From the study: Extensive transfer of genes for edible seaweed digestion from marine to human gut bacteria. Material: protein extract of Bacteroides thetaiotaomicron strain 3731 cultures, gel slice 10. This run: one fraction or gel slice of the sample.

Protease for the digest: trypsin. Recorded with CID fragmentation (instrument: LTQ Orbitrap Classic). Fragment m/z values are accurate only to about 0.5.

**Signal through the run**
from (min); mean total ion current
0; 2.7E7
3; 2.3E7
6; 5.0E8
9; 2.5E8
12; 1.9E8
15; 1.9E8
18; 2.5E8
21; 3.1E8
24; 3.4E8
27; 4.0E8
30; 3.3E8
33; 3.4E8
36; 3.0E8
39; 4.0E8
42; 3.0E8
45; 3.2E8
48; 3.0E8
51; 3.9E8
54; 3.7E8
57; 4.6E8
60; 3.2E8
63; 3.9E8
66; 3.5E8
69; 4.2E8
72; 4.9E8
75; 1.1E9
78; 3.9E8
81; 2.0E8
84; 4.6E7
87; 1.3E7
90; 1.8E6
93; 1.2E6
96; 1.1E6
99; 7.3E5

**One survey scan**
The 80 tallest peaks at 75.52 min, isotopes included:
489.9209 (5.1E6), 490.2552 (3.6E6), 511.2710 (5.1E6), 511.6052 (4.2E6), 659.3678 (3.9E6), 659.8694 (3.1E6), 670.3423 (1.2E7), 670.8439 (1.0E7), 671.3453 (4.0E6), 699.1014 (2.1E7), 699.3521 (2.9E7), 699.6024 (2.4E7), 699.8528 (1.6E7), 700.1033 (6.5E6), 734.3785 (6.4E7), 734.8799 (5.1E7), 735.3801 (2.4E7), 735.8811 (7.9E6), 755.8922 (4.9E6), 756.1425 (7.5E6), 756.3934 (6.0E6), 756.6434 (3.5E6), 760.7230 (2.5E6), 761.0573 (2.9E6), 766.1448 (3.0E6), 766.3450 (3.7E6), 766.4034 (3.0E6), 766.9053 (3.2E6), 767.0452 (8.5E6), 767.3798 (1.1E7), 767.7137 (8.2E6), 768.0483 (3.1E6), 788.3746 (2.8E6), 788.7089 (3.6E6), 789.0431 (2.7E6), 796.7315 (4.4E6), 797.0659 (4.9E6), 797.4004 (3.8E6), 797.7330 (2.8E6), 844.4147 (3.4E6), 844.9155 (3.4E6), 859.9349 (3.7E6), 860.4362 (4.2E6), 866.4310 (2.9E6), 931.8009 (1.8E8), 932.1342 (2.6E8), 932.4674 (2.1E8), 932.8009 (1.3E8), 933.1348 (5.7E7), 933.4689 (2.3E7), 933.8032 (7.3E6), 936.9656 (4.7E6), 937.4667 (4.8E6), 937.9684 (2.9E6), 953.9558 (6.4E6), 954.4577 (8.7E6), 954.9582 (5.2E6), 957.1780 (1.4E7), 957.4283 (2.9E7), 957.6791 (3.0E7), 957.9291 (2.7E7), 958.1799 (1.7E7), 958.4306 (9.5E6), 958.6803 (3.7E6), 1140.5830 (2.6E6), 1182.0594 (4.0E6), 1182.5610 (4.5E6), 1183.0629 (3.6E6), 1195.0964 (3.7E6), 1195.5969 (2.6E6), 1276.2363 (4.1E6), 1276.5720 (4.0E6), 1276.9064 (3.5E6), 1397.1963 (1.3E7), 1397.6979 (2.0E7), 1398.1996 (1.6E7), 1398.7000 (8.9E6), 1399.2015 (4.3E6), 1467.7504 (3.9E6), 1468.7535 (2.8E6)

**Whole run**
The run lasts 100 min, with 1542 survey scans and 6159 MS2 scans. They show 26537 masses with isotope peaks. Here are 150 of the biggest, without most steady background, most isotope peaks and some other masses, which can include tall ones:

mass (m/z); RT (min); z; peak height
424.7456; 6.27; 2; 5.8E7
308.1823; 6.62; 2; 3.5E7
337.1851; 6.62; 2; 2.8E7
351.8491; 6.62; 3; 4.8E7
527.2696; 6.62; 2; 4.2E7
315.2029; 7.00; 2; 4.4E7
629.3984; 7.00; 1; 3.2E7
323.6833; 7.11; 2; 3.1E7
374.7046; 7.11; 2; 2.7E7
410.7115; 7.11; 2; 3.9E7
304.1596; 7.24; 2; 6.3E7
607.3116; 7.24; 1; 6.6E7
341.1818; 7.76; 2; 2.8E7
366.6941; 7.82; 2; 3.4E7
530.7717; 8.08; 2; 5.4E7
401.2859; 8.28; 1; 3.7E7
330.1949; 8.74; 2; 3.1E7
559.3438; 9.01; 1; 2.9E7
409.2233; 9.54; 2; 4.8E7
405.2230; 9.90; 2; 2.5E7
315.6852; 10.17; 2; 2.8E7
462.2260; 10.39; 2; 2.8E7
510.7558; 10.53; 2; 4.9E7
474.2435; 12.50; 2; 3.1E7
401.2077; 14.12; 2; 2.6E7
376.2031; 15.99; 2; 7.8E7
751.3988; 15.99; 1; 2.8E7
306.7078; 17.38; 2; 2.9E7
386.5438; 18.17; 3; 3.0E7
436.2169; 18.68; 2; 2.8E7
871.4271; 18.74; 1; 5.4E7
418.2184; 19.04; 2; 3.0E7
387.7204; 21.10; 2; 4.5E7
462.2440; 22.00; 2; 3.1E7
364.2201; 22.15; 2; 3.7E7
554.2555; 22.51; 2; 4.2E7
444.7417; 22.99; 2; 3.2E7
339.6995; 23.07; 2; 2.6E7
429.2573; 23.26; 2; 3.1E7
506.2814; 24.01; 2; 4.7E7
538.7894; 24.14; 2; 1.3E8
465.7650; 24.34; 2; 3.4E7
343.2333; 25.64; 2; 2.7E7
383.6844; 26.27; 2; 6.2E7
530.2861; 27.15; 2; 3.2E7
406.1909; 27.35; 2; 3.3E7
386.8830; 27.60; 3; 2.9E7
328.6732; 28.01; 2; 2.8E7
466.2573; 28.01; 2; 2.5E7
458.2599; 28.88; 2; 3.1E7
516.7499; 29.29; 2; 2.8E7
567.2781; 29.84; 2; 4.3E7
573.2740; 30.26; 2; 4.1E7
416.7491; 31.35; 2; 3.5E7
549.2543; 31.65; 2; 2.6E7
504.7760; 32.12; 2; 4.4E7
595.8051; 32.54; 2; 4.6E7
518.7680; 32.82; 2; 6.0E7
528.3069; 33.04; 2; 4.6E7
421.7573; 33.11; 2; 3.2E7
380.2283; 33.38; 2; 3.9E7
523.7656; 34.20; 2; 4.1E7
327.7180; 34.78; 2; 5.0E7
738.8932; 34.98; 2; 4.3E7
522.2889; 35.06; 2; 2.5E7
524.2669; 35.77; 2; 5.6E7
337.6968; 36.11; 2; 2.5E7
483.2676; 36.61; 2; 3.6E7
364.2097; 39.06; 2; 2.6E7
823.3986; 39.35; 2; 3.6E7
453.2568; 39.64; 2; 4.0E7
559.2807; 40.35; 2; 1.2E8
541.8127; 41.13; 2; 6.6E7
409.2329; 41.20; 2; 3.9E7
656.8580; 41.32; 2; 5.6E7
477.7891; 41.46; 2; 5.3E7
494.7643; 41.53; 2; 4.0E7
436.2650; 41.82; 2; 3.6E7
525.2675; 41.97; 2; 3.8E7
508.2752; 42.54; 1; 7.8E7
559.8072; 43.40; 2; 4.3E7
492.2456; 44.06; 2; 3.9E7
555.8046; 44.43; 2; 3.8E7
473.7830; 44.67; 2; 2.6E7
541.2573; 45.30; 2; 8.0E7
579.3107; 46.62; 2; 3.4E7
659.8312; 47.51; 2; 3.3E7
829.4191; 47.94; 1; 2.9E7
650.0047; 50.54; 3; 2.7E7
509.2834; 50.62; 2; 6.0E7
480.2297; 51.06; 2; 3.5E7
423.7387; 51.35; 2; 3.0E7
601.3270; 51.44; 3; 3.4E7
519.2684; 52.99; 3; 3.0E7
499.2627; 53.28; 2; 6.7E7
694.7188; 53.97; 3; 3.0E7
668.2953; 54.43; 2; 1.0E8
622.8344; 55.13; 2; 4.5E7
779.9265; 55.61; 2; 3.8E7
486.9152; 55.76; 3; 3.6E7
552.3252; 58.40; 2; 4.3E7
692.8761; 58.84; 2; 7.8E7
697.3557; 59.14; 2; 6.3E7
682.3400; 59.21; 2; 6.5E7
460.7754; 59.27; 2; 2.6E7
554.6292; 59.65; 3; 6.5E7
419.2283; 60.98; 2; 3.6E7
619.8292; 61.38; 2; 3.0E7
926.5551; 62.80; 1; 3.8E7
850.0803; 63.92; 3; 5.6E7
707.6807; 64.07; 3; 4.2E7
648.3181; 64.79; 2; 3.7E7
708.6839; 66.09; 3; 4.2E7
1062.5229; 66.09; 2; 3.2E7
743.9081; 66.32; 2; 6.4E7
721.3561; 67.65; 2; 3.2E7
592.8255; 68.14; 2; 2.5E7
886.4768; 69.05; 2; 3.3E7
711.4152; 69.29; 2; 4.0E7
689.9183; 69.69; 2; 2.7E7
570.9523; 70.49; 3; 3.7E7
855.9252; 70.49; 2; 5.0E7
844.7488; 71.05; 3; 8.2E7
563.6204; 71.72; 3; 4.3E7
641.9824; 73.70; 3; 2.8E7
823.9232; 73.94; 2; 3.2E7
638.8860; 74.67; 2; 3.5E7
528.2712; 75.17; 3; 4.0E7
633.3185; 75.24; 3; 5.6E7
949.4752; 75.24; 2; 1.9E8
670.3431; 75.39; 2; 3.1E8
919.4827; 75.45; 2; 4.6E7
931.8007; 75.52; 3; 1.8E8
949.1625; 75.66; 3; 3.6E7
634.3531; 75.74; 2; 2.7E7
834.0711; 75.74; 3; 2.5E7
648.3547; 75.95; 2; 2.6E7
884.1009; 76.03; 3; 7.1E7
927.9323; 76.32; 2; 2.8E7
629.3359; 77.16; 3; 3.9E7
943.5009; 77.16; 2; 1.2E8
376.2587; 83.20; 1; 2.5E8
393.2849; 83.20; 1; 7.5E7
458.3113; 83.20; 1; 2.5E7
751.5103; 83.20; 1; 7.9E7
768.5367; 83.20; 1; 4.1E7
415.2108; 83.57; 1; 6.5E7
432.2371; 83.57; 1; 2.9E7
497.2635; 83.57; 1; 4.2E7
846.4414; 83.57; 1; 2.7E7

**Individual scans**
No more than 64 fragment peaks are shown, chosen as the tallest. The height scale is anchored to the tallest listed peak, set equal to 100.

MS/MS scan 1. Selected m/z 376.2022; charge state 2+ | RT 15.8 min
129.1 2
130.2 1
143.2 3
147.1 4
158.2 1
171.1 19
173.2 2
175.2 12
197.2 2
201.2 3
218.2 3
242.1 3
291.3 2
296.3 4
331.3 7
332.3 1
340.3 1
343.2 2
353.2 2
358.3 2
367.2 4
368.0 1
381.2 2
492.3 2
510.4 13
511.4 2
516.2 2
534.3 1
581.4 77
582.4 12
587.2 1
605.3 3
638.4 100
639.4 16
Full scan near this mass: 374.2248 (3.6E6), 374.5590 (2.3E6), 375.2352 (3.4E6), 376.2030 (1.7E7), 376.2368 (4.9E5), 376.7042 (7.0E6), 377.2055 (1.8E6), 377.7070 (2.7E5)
ID: LGAEYAK (0.99)
Interpreted peaks: 143.2 a2; 147.1 y1; 171.1 b2; 201.2 y2-17; 218.2 y2; 242.1 b3; 291.3 y5^2; 353.2 b4-18; 367.2 precursor-18^2; 381.2 y3; 510.4 y4; 511.4 y4 M+1; 534.3 b5; 581.4 y5; 582.4 y5 M+1; 605.3 b6; 638.4 y6; 639.4 y6 M+1

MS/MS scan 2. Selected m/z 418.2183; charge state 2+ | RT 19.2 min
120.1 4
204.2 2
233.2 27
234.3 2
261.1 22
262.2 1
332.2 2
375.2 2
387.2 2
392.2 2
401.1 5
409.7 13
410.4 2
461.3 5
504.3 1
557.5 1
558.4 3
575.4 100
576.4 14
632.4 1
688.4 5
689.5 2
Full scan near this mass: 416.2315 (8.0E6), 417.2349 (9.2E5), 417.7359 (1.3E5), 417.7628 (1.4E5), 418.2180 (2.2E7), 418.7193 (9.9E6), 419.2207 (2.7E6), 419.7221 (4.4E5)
ID: FLNEQGK (0.99)
Interpreted peaks: 204.2 y2; 233.2 a2; 261.1 b2; 332.2 y3; 375.2 b3; 461.3 y4; 504.3 b4; 558.4 y5-17; 575.4 y5; 576.4 y5 M+1; 688.4 y6

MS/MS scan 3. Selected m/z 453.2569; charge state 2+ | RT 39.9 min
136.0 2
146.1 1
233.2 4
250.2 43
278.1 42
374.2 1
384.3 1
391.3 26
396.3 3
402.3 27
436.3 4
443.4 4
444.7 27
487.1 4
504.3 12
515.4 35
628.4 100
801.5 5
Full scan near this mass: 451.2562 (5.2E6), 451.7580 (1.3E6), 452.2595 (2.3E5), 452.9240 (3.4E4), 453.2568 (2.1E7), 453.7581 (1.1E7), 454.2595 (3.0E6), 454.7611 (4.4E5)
ID: NYLIPTGK (0.99)
Interpreted peaks: 136.0 imm. Y; 250.2 a2; 278.1 b2; 374.2 b3-17; 384.3 y4-18; 391.3 b3; 396.3 y7^2; 402.3 y4; 504.3 b4; 515.4 y5; 628.4 y6

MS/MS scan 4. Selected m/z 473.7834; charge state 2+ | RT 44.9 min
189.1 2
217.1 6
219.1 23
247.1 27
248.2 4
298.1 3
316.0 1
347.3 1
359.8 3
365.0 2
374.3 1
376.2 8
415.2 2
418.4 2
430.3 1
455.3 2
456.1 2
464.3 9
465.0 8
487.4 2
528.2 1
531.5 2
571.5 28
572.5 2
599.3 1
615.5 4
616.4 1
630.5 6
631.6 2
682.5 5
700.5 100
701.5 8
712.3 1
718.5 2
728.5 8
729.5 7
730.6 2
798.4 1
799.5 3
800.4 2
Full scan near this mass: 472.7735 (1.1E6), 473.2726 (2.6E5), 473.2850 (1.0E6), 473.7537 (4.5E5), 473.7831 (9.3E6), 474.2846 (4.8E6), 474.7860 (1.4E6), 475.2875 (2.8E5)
ID: FVEPLITK (0.99)
Interpreted peaks: 219.1 a2; 247.1 b2; 248.2 y2; 376.2 b3; 465.0 precursor-18^2; 571.5 y5; 572.5 y5 M+1; 682.5 y6-18; 700.5 y6; 701.5 y6 M+1; 799.5 y7

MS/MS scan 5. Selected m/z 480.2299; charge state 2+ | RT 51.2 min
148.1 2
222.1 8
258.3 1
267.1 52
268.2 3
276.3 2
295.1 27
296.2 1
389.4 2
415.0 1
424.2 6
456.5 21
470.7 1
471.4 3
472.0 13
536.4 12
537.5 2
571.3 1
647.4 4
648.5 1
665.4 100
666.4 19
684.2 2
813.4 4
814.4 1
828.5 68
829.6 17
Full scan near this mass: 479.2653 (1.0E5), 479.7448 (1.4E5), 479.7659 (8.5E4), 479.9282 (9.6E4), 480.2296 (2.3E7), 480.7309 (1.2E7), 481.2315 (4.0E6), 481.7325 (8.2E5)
ID: MYEFLEK (0.99)
Interpreted peaks: 267.1 a2; 276.3 y2; 295.1 b2; 389.4 y3; 424.2 b3; 471.4 precursor-18^2; 536.4 y4; 537.5 y4 M+1; 571.3 b4; 647.4 y5-18; 665.4 y5; 666.4 y5 M+1; 684.2 b5; 813.4 b6; 814.4 b6 M+1; 828.5 y6; 829.6 y6 M+1

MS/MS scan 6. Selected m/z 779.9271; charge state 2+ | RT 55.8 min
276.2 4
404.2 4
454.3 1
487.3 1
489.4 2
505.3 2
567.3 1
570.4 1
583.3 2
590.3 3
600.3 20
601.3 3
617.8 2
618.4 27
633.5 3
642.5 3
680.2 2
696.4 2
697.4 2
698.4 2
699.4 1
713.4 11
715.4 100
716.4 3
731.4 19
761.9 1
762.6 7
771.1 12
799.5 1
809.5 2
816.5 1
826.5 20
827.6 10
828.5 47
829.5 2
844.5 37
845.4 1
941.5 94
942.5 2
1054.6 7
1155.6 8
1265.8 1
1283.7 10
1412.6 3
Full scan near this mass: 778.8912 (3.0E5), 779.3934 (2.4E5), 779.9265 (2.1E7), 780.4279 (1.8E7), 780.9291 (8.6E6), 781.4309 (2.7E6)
ID: FQQTILLPENVEK (0.99)
Interpreted peaks: 404.2 b3; 590.3 a5; 600.3 b5-18 or y5-18; 618.4 y5 or b5; 633.5 y11-18^2; 642.5 y11^2; 698.4 y6-17; 699.4 y6-17 M+1; 713.4 b6-18; 715.4 y6; 716.4 y6 M+1; 731.4 b6; 771.1 precursor-18^2; 826.5 b7-18; 827.6 b7-18 M+1; 828.5 y7; 829.5 y7 M+1; 844.5 b7; 845.4 b7 M+1; 941.5 y8; 942.5 y8 M+1; 1054.6 y9; 1155.6 y10; 1283.7 y11 or b11

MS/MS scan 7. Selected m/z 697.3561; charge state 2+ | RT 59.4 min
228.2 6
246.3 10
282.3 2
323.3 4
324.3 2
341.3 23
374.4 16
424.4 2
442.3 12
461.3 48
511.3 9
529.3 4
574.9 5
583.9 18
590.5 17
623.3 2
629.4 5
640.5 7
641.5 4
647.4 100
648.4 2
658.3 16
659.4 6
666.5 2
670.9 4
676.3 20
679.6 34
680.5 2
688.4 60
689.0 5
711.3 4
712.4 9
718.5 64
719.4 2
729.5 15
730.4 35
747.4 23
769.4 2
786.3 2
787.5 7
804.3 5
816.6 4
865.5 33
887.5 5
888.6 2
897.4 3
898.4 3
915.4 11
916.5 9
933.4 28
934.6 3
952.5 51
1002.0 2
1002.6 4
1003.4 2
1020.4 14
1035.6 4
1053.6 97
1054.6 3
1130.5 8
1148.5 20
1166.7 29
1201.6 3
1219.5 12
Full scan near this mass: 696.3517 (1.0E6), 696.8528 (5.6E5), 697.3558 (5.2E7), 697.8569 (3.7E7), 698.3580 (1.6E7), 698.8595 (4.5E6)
ID: NLLTSFAGESQAR (0.99)
Interpreted peaks: 246.3 y2; 323.3 b3-18; 341.3 b3; 374.4 y3; 424.4 b4-18; 442.3 b4; 461.3 y4; 511.3 b5-18; 529.3 b5; 583.9 y11^2; 590.5 y5; 629.4 y6-18; 640.5 y12^2; 647.4 y6; 658.3 b6-18; 676.3 b6; 688.4 precursor-18^2; 718.5 y7; 719.4 y7 M+1; 729.5 b7-18; 730.4 b7-17; 747.4 b7; 787.5 b8-17; 804.3 b8; 865.5 y8; 915.4 b9-18; 933.4 b9; 952.5 y9; 1002.6 b10-18; 1020.4 b10; 1035.6 y10-18; 1053.6 y10; 1054.6 y10 M+1; 1130.5 b11-18; 1148.5 b11; 1166.7 y11; 1201.6 b12-18; 1219.5 b12

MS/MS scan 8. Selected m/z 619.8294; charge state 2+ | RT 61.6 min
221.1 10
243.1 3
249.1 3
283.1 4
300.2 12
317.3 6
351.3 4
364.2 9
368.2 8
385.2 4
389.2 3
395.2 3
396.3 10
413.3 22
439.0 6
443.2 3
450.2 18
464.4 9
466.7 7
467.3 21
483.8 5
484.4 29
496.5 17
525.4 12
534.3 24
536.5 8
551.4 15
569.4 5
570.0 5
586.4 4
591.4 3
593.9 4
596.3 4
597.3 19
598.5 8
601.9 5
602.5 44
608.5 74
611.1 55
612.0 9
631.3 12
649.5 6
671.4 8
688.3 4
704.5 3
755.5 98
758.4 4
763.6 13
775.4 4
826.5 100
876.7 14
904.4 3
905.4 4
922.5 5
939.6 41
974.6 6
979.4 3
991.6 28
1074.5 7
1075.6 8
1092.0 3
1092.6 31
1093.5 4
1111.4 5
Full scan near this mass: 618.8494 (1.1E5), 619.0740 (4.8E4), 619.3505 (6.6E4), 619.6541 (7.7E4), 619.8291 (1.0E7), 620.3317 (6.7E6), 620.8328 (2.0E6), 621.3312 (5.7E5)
ID: GNQLAFGSFGIK (0.99)
Interpreted peaks: 283.1 b3-17; 300.2 b3; 317.3 y3; 385.2 a4; 395.2 b4-18; 396.3 b4-17; 413.3 b4; 464.4 y4; 467.3 b5-17; 484.4 b5; 525.4 y10-18^2; 534.3 y5-17 or y10^2; 551.4 y5; 608.5 y6; 611.1 precursor-18^2; 631.3 b6; 671.4 b7-17; 688.3 b7; 755.5 y7; 758.4 b8-17; 775.4 b8; 826.5 y8; 905.4 b9-17; 939.6 y9; 979.4 b10; 1075.6 b11-17; 1092.6 b11; 1093.5 b11 M+1

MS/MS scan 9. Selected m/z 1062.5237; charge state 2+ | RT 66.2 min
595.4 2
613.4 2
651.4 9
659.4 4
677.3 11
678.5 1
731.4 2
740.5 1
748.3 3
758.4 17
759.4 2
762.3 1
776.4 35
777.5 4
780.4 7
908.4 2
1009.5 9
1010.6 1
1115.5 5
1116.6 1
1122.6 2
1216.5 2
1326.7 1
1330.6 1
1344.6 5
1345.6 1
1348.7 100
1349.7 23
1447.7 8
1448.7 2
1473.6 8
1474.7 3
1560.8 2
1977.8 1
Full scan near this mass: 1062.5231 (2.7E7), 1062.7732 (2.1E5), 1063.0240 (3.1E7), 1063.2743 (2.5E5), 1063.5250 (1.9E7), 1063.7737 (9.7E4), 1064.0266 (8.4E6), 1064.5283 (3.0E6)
ID: VAYTELVPEITQEPDYEK (0.99)
Interpreted peaks: 651.4 y5; 659.4 b6-18; 677.3 b6; 678.5 b6 M+1; 748.3 a7; 758.4 b7-18; 759.4 b7-18 M+1; 776.4 b7; 777.5 b7 M+1; 780.4 y6; 908.4 y7; 1009.5 y8; 1010.6 y8 M+1; 1115.5 b10; 1116.6 b10 M+1; 1216.5 b11; 1326.7 b12-18; 1330.6 y11-18; 1344.6 b12; 1345.6 b12 M+1; 1348.7 y11; 1349.7 y11 M+1; 1447.7 y12; 1448.7 y12 M+1; 1473.6 b13; 1474.7 b13 M+1; 1560.8 y13; 1977.8 b17

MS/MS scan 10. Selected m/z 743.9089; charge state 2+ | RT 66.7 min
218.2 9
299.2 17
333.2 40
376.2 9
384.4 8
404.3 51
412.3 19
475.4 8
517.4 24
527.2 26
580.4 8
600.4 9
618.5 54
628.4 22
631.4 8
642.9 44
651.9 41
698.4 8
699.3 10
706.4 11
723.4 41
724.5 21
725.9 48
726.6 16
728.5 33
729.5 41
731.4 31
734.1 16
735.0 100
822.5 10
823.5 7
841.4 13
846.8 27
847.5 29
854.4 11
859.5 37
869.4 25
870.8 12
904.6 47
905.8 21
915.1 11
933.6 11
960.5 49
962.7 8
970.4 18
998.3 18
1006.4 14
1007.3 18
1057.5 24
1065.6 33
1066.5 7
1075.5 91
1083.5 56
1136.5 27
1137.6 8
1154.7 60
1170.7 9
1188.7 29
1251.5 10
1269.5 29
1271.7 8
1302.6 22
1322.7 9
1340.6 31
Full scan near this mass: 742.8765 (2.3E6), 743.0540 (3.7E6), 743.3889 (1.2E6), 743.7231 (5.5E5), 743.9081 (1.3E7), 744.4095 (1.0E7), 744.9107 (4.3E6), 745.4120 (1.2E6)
ID: AINLDTIQTLADAK (0.99)
Interpreted peaks: 218.2 y2; 299.2 b3; 333.2 y3; 384.4 a4; 404.3 y4; 412.3 b4; 517.4 y5; 527.2 b5; 600.4 a6 or y6-18; 618.5 y6; 628.4 b6; 651.9 y12^2; 723.4 b7-18; 724.5 b7-18 M+1; 735.0 precursor-18^2; 859.5 y8; 869.4 b8; 960.5 y9; 970.4 b9; 1057.5 y10-18; 1065.6 b10-18; 1075.5 y10; 1083.5 b10; 1136.5 b11-18; 1154.7 b11; 1170.7 y11-18; 1188.7 y11; 1251.5 b12-18; 1269.5 b12; 1302.6 y12; 1322.7 b13-18; 1340.6 b13

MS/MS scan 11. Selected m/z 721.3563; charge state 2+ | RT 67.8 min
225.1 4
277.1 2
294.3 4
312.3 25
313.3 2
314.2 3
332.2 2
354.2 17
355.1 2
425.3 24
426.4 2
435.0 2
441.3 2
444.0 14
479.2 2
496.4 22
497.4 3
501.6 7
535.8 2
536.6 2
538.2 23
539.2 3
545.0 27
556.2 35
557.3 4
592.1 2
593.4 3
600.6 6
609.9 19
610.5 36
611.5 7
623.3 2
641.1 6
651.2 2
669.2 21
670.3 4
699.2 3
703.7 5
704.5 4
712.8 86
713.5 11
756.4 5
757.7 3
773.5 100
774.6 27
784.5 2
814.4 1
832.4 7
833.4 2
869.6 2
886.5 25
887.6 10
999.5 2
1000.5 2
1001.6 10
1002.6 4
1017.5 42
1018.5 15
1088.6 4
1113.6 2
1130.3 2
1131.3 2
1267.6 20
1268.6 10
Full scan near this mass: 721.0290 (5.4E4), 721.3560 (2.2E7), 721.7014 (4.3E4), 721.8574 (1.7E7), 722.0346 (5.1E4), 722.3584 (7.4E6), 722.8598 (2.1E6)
ID: (pyro)-QLESDIYNAIHR (0.99)
Interpreted peaks: 225.1 b2; 294.3 y2-18; 312.3 y2; 354.2 b3; 355.1 b3 M+1; 425.3 y3; 426.4 y3 M+1; 441.3 b4; 444.0 y7^2; 496.4 y4; 497.4 y4 M+1; 501.6 y8^2; 538.2 b5-18; 545.0 y9^2; 556.2 b5; 557.3 b5 M+1; 593.4 y5-17; 610.5 y5; 611.5 y5 M+1; 669.2 b6; 670.3 b6 M+1; 712.8 precursor-18^2; 756.4 y6-17; 773.5 y6; 774.6 y6 M+1; 832.4 b7; 833.4 b7 M+1; 869.6 y7-17; 886.5 y7; 887.6 y7 M+1; 1001.6 y8; 1002.6 y8 M+1; 1017.5 b9; 1018.5 b9 M+1; 1088.6 y9; 1267.6 b11; 1268.6 b11 M+1

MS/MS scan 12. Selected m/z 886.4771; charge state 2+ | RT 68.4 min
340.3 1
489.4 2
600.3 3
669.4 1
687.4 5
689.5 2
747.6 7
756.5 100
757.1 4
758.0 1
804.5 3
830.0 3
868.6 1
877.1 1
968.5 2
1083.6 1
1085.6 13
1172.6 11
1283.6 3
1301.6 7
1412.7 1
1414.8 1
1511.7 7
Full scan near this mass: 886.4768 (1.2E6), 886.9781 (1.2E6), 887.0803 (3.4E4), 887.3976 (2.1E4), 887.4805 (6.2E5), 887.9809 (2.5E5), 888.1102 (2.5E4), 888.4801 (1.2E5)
ID: IFPIESPAIDSIEVNK (0.99)
Interpreted peaks: 340.3 b3-18; 489.4 y4; 600.3 b5; 669.4 b6-18; 687.4 b6; 689.5 y6; 747.6 y14-18^2; 756.5 y14^2; 804.5 y7; 830.0 y15^2; 968.5 b9; 1083.6 b10; 1085.6 y10; 1172.6 y11; 1301.6 y12; 1412.7 b13

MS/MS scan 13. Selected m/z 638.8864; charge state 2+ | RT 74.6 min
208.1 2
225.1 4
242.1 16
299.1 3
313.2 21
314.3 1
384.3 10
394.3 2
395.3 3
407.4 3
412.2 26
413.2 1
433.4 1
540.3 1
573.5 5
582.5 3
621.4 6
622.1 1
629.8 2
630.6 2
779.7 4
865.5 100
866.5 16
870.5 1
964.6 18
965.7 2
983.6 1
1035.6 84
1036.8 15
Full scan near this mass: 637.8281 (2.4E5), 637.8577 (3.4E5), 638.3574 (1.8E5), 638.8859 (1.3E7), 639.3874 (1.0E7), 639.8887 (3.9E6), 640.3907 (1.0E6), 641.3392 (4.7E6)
ID: IQAVPTFILFK (0.99)
Interpreted peaks: 225.1 b2-17; 242.1 b2; 313.2 b3; 384.3 a4; 395.3 b4-17; 407.4 y3; 412.2 b4; 413.2 b4 M+1; 573.5 y10-18^2; 630.6 precursor-17^2; 865.5 y7; 866.5 y7 M+1; 870.5 b8; 964.6 y8; 965.7 y8 M+1; 983.6 b9; 1035.6 y9; 1036.8 y9 M+1

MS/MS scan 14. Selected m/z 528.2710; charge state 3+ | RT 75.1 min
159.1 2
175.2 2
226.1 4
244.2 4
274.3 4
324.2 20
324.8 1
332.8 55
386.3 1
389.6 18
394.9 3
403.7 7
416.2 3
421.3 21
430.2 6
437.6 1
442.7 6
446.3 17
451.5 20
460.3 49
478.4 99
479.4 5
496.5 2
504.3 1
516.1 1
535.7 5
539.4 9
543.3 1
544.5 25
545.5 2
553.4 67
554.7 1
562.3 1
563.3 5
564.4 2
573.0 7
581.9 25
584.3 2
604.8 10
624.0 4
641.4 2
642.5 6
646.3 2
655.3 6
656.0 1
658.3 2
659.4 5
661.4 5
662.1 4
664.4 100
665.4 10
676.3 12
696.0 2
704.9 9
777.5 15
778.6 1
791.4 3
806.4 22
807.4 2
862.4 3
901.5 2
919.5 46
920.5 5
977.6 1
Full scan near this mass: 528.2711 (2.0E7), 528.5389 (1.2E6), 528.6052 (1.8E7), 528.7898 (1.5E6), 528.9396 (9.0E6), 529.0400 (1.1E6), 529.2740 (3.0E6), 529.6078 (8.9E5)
ID: DKATQDFLWGFVR (0.99)
Interpreted peaks: 244.2 b2; 274.3 y2; 332.8 y5^2; 389.6 y6^2; 394.9 b7-18^2; 403.7 b7^2; 416.2 b4; 421.3 y3; 451.5 b8-18^2; 460.3 b8^2 or y4-18; 478.4 y4; 479.4 y4 M+1; 544.5 b9-18^2 or b5; 553.4 b9^2; 573.0 b10-18^2; 581.9 b10^2; 655.3 b11^2; 659.4 b6; 661.4 y11-18^2; 664.4 y5; 665.4 y5 M+1; 704.9 b12^2; 777.5 y6; 778.6 y6 M+1; 806.4 b7; 807.4 b7 M+1; 901.5 b8-18; 919.5 b8; 920.5 b8 M+1

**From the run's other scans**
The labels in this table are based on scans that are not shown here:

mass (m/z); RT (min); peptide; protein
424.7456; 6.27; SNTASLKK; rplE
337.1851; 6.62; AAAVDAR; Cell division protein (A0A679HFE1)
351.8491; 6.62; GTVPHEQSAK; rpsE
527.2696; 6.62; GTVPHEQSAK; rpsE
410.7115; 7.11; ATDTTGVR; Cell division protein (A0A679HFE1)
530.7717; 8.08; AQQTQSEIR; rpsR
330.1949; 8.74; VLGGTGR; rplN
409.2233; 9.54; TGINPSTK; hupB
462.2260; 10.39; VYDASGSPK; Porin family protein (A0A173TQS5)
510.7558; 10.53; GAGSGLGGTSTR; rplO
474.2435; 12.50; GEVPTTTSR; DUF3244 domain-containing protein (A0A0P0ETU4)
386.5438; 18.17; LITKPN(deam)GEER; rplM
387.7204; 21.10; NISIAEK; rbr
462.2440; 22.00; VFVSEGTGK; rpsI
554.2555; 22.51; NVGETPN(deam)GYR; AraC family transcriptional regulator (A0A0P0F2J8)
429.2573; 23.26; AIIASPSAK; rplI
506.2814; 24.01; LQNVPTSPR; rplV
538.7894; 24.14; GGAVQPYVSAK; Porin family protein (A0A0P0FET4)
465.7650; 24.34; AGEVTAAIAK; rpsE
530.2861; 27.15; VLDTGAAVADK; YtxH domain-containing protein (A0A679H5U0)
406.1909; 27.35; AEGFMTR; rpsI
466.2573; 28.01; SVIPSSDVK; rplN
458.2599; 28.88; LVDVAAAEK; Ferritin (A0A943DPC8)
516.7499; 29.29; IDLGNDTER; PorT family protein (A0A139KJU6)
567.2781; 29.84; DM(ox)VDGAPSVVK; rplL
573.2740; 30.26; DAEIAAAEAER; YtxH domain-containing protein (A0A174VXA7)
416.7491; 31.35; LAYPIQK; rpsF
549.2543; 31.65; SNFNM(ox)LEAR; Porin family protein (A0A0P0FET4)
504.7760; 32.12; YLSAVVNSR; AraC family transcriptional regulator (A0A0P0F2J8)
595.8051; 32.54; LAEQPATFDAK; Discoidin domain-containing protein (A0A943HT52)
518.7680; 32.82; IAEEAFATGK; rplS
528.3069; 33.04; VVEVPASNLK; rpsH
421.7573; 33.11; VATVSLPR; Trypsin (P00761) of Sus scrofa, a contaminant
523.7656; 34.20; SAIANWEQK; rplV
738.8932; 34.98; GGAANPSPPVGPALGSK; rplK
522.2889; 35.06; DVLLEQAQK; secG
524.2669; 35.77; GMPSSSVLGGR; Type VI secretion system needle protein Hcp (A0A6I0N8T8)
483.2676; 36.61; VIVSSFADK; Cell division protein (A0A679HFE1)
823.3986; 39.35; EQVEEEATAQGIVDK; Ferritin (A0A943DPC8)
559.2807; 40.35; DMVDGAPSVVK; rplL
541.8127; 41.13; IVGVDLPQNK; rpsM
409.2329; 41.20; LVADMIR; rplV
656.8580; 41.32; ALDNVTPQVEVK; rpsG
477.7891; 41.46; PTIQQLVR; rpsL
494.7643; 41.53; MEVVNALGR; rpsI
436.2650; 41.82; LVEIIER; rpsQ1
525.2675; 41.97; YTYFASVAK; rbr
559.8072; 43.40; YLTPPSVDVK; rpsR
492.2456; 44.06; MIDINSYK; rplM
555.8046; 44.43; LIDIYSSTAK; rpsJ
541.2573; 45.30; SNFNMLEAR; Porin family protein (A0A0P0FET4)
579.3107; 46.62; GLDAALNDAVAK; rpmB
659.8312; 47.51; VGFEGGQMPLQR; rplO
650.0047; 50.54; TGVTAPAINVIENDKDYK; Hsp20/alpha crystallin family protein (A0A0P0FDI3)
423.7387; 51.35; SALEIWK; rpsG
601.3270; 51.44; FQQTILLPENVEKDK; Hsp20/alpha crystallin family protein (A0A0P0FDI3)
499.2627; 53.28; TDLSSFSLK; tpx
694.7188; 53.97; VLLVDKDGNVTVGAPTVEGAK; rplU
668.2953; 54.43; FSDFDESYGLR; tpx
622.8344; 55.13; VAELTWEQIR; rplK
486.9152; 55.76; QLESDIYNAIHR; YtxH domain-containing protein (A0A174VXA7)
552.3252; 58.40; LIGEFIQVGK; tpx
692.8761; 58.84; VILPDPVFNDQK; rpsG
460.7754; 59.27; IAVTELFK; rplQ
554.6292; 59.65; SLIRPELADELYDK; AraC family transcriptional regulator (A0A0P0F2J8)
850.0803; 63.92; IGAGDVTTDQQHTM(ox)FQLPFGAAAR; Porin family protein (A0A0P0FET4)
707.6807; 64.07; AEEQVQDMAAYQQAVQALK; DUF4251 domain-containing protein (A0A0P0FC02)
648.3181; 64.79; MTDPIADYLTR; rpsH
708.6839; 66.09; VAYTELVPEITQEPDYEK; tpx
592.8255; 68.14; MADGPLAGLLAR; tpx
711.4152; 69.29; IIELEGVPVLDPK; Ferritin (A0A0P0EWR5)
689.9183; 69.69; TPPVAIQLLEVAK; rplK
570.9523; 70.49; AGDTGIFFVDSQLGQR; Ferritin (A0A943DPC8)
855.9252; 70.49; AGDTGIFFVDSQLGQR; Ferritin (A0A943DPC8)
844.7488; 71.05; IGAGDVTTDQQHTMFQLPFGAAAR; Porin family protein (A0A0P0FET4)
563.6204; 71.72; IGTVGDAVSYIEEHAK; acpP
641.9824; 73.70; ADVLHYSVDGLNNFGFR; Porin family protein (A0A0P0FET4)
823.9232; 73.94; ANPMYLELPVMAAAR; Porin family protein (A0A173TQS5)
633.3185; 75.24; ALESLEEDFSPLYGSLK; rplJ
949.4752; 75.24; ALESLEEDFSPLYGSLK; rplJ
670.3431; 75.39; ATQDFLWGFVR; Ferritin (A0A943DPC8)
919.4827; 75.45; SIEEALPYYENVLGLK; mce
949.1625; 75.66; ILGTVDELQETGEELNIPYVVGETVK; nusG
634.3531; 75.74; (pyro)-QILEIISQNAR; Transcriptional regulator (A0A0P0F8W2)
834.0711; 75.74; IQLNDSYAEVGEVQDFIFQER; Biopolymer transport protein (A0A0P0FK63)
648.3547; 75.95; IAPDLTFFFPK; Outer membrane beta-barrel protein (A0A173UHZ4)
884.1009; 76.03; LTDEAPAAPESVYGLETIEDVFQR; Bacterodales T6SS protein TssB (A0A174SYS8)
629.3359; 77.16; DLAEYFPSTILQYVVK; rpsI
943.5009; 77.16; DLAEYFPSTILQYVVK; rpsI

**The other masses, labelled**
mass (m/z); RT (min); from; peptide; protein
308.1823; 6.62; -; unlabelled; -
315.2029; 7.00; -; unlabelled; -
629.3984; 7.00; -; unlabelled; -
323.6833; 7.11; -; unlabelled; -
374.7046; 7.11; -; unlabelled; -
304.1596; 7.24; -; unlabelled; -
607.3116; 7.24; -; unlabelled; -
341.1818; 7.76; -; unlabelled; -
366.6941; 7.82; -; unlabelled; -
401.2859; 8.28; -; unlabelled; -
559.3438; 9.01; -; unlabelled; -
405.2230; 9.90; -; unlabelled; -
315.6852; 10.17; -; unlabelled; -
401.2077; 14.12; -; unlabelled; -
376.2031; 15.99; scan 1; LGAEYAK; Porin family protein (A0A0P0FET4)
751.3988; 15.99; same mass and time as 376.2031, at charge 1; LGAEYAK; Porin family protein (A0A0P0FET4)
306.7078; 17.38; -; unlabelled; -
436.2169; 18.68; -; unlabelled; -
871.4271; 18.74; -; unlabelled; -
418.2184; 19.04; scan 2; FLNEQGK; rpsR
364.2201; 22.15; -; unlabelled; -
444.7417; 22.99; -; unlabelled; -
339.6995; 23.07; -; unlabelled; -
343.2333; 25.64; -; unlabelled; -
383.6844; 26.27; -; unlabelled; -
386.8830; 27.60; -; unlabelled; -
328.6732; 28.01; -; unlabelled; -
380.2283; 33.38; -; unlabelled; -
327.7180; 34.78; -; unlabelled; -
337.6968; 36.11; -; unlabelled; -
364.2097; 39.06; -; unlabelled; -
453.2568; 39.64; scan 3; NYLIPTGK; rplI
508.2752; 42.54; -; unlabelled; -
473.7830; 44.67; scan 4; FVEPLITK; rplQ
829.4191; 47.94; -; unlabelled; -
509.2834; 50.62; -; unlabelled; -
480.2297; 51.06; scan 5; MYEFLEK; rplE
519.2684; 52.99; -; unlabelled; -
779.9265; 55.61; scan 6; FQQTILLPENVEK; Hsp20/alpha crystallin family protein (A0A0P0FDI3)
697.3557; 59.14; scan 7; NLLTSFAGESQAR; rbr
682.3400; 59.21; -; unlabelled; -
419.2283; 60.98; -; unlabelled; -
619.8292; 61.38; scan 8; GNQLAFGSFGIK; rplP
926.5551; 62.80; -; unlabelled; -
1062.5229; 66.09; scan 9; VAYTELVPEITQEPDYEK; tpx
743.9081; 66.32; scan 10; AINLDTIQTLADAK; rplO
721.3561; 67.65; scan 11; (pyro)-QLESDIYNAIHR; YtxH domain-containing protein (A0A174VXA7)
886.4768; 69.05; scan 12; IFPIESPAIDSIEVNK; rplS
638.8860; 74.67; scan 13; IQAVPTFILFK; Thioredoxin (A0A174P8T7)
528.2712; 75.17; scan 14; DKATQDFLWGFVR; Ferritin (A0A943DPC8)
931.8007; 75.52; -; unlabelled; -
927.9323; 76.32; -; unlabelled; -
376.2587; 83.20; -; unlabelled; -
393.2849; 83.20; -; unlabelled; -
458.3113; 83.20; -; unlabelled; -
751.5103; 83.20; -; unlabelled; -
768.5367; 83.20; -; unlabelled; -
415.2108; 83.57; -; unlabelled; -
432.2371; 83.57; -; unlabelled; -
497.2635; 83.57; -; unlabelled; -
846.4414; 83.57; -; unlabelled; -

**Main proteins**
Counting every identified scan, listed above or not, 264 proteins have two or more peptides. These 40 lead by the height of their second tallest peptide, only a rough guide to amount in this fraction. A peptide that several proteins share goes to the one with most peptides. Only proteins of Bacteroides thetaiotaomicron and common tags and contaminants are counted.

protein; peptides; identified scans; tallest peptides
Porin family protein (DW011_12395, A0A0P0FET4); 7; 55; 1.3E8 8.2E7 8.0E7
Thiol peroxidase (tpx, A0A0P0FKD8); 10; 34; 1.0E8 6.7E7 6.0E7
Small ribosomal subunit protein uS7 (rpsG, Q8A473); 17; 58; 7.8E7 5.6E7 3.0E7
Small ribosomal subunit protein uS12 (rpsL, Q8A472); 6; 34; 7.4E7 5.3E7 6.6E6
Ferritin (KHY35_08085, A0A943DPC8); 14; 108; 3.1E8 5.0E7 4.0E7
Large ribosomal subunit protein uL15 (rplO, Q8A495); 14; 61; 6.4E7 4.9E7 3.3E7
DNA-binding protein HU-beta (hupB, A0A0P0EZV0); 9; 70; 6.4E7 4.8E7 2.3E7
Rubrerythrin (rbr, A0A0P0FUT1); 10; 59; 6.3E7 4.5E7 3.8E7
AraC family transcriptional regulator (BatF92_31980, A0A0P0F2J8); 16; 110; 6.5E7 4.4E7 4.2E7
Small ribosomal subunit protein bS18 (rpsR, Q8A5S6); 8; 35; 5.4E7 4.3E7 3.0E7
Large ribosomal subunit protein uL11 (rplK, Q8A465); 9; 27; 4.5E7 4.3E7 2.7E7
Large ribosomal subunit protein uL22 (rplV, Q8A481); 4; 12; 4.7E7 4.1E7 3.9E7
Small ribosomal subunit protein uS9 (rpsI, Q8A0Z5); 7; 20; 1.2E8 4.0E7 3.3E7
Small ribosomal subunit protein uS8 (rpsH, Q8A490); 11; 23; 4.6E7 3.7E7 1.9E7
YtxH domain-containing protein (ERS852557_03878, A0A174VXA7); 8; 49; 4.1E7 3.6E7 2.5E7
Large ribosomal subunit protein uL5 (rplE, Q8A488); 13; 30; 5.8E7 3.6E7 3.5E7
Cell division protein (BatF92_16480, A0A679HFE1); 11; 23; 3.9E7 3.6E7 2.8E7
Small ribosomal subunit protein uS5 (rpsE, Q8A493); 11; 50; 4.8E7 3.4E7 2.4E7
Hsp20/alpha crystallin family protein (DW011_06320, A0A0P0FDI3); 8; 40; 3.8E7 3.4E7 2.7E7
Large ribosomal subunit protein bL19 (rplS, Q8A4V8); 7; 21; 6.0E7 3.3E7 6.9E6
Large ribosomal subunit protein bL9 (rplI, Q8A5S7); 15; 44; 4.0E7 3.1E7 2.2E7
Large ribosomal subunit protein uL14 (rplN, Q8A486); 6; 15; 3.9E7 3.1E7 2.5E7
Large ribosomal subunit protein uL13 (rplM, A0A0P0F9S0); 6; 40; 3.9E7 3.0E7 2.4E7
Porin family protein (DW011_22290, A0A173TQS5); 8; 68; 3.2E7 2.8E7 1.8E7
Large ribosomal subunit protein uL10 (rplJ, A0A139KD27); 10; 52; 1.9E8 2.6E7 1.6E7
Large ribosomal subunit protein bL17 (rplQ, Q8A4A3); 10; 25; 2.6E7 2.6E7 1.4E7
Small ribosomal subunit protein uS13 (rpsM, Q8A499); 7; 21; 6.6E7 2.5E7 1.9E7
Large ribosomal subunit protein uL16 (rplP, Q8A483); 9; 47; 3.0E7 2.4E7 1.6E7
Small ribosomal subunit protein bS16 (rpsP, Q9RQ15); 9; 21; 2.5E7 2.4E7 2.1E7
Ferritin (BatF92_03190, A0A0P0EWR5); 9; 21; 4.0E7 2.3E7 1.6E7
PorT family protein (BatF92_23910, A0A139KJU6); 10; 52; 2.8E7 2.2E7 1.4E7
Membrane protein (BatF92_02180, A0A0P0F000); 13; 39; 2.3E7 2.2E7 1.4E7
Bacterodales T6SS protein TssB (ERS852511_03992, A0A174SYS8); 8; 20; 7.1E7 2.2E7 1.9E7
Co-chaperonin GroES (groES, Q8A6P7); 5; 13; 2.4E7 2.2E7 1.2E7
Small ribosomal subunit protein bS6 (rpsF, Q8A5S5); 8; 25; 3.5E7 2.1E7 1.0E7
Small ribosomal subunit protein uS17A (rpsQ1, Q8A485); 4; 13; 3.6E7 2.1E7 1.4E7
Large ribosomal subunit protein bL12 (rplL, Q8A468); 10; 212; 1.2E8 2.0E7 1.7E7
Small ribosomal subunit protein uS10 (rpsJ, Q8A475); 9; 34; 3.8E7 2.0E7 1.9E7
Small ribosomal subunit protein uS19 (rpsS, Q8A480); 8; 28; 5.7E7 1.9E7 9.7E6
Large ribosomal subunit protein uL24 (rplX, Q8A487); 7; 28; 2.1E7 1.9E7 1.1E7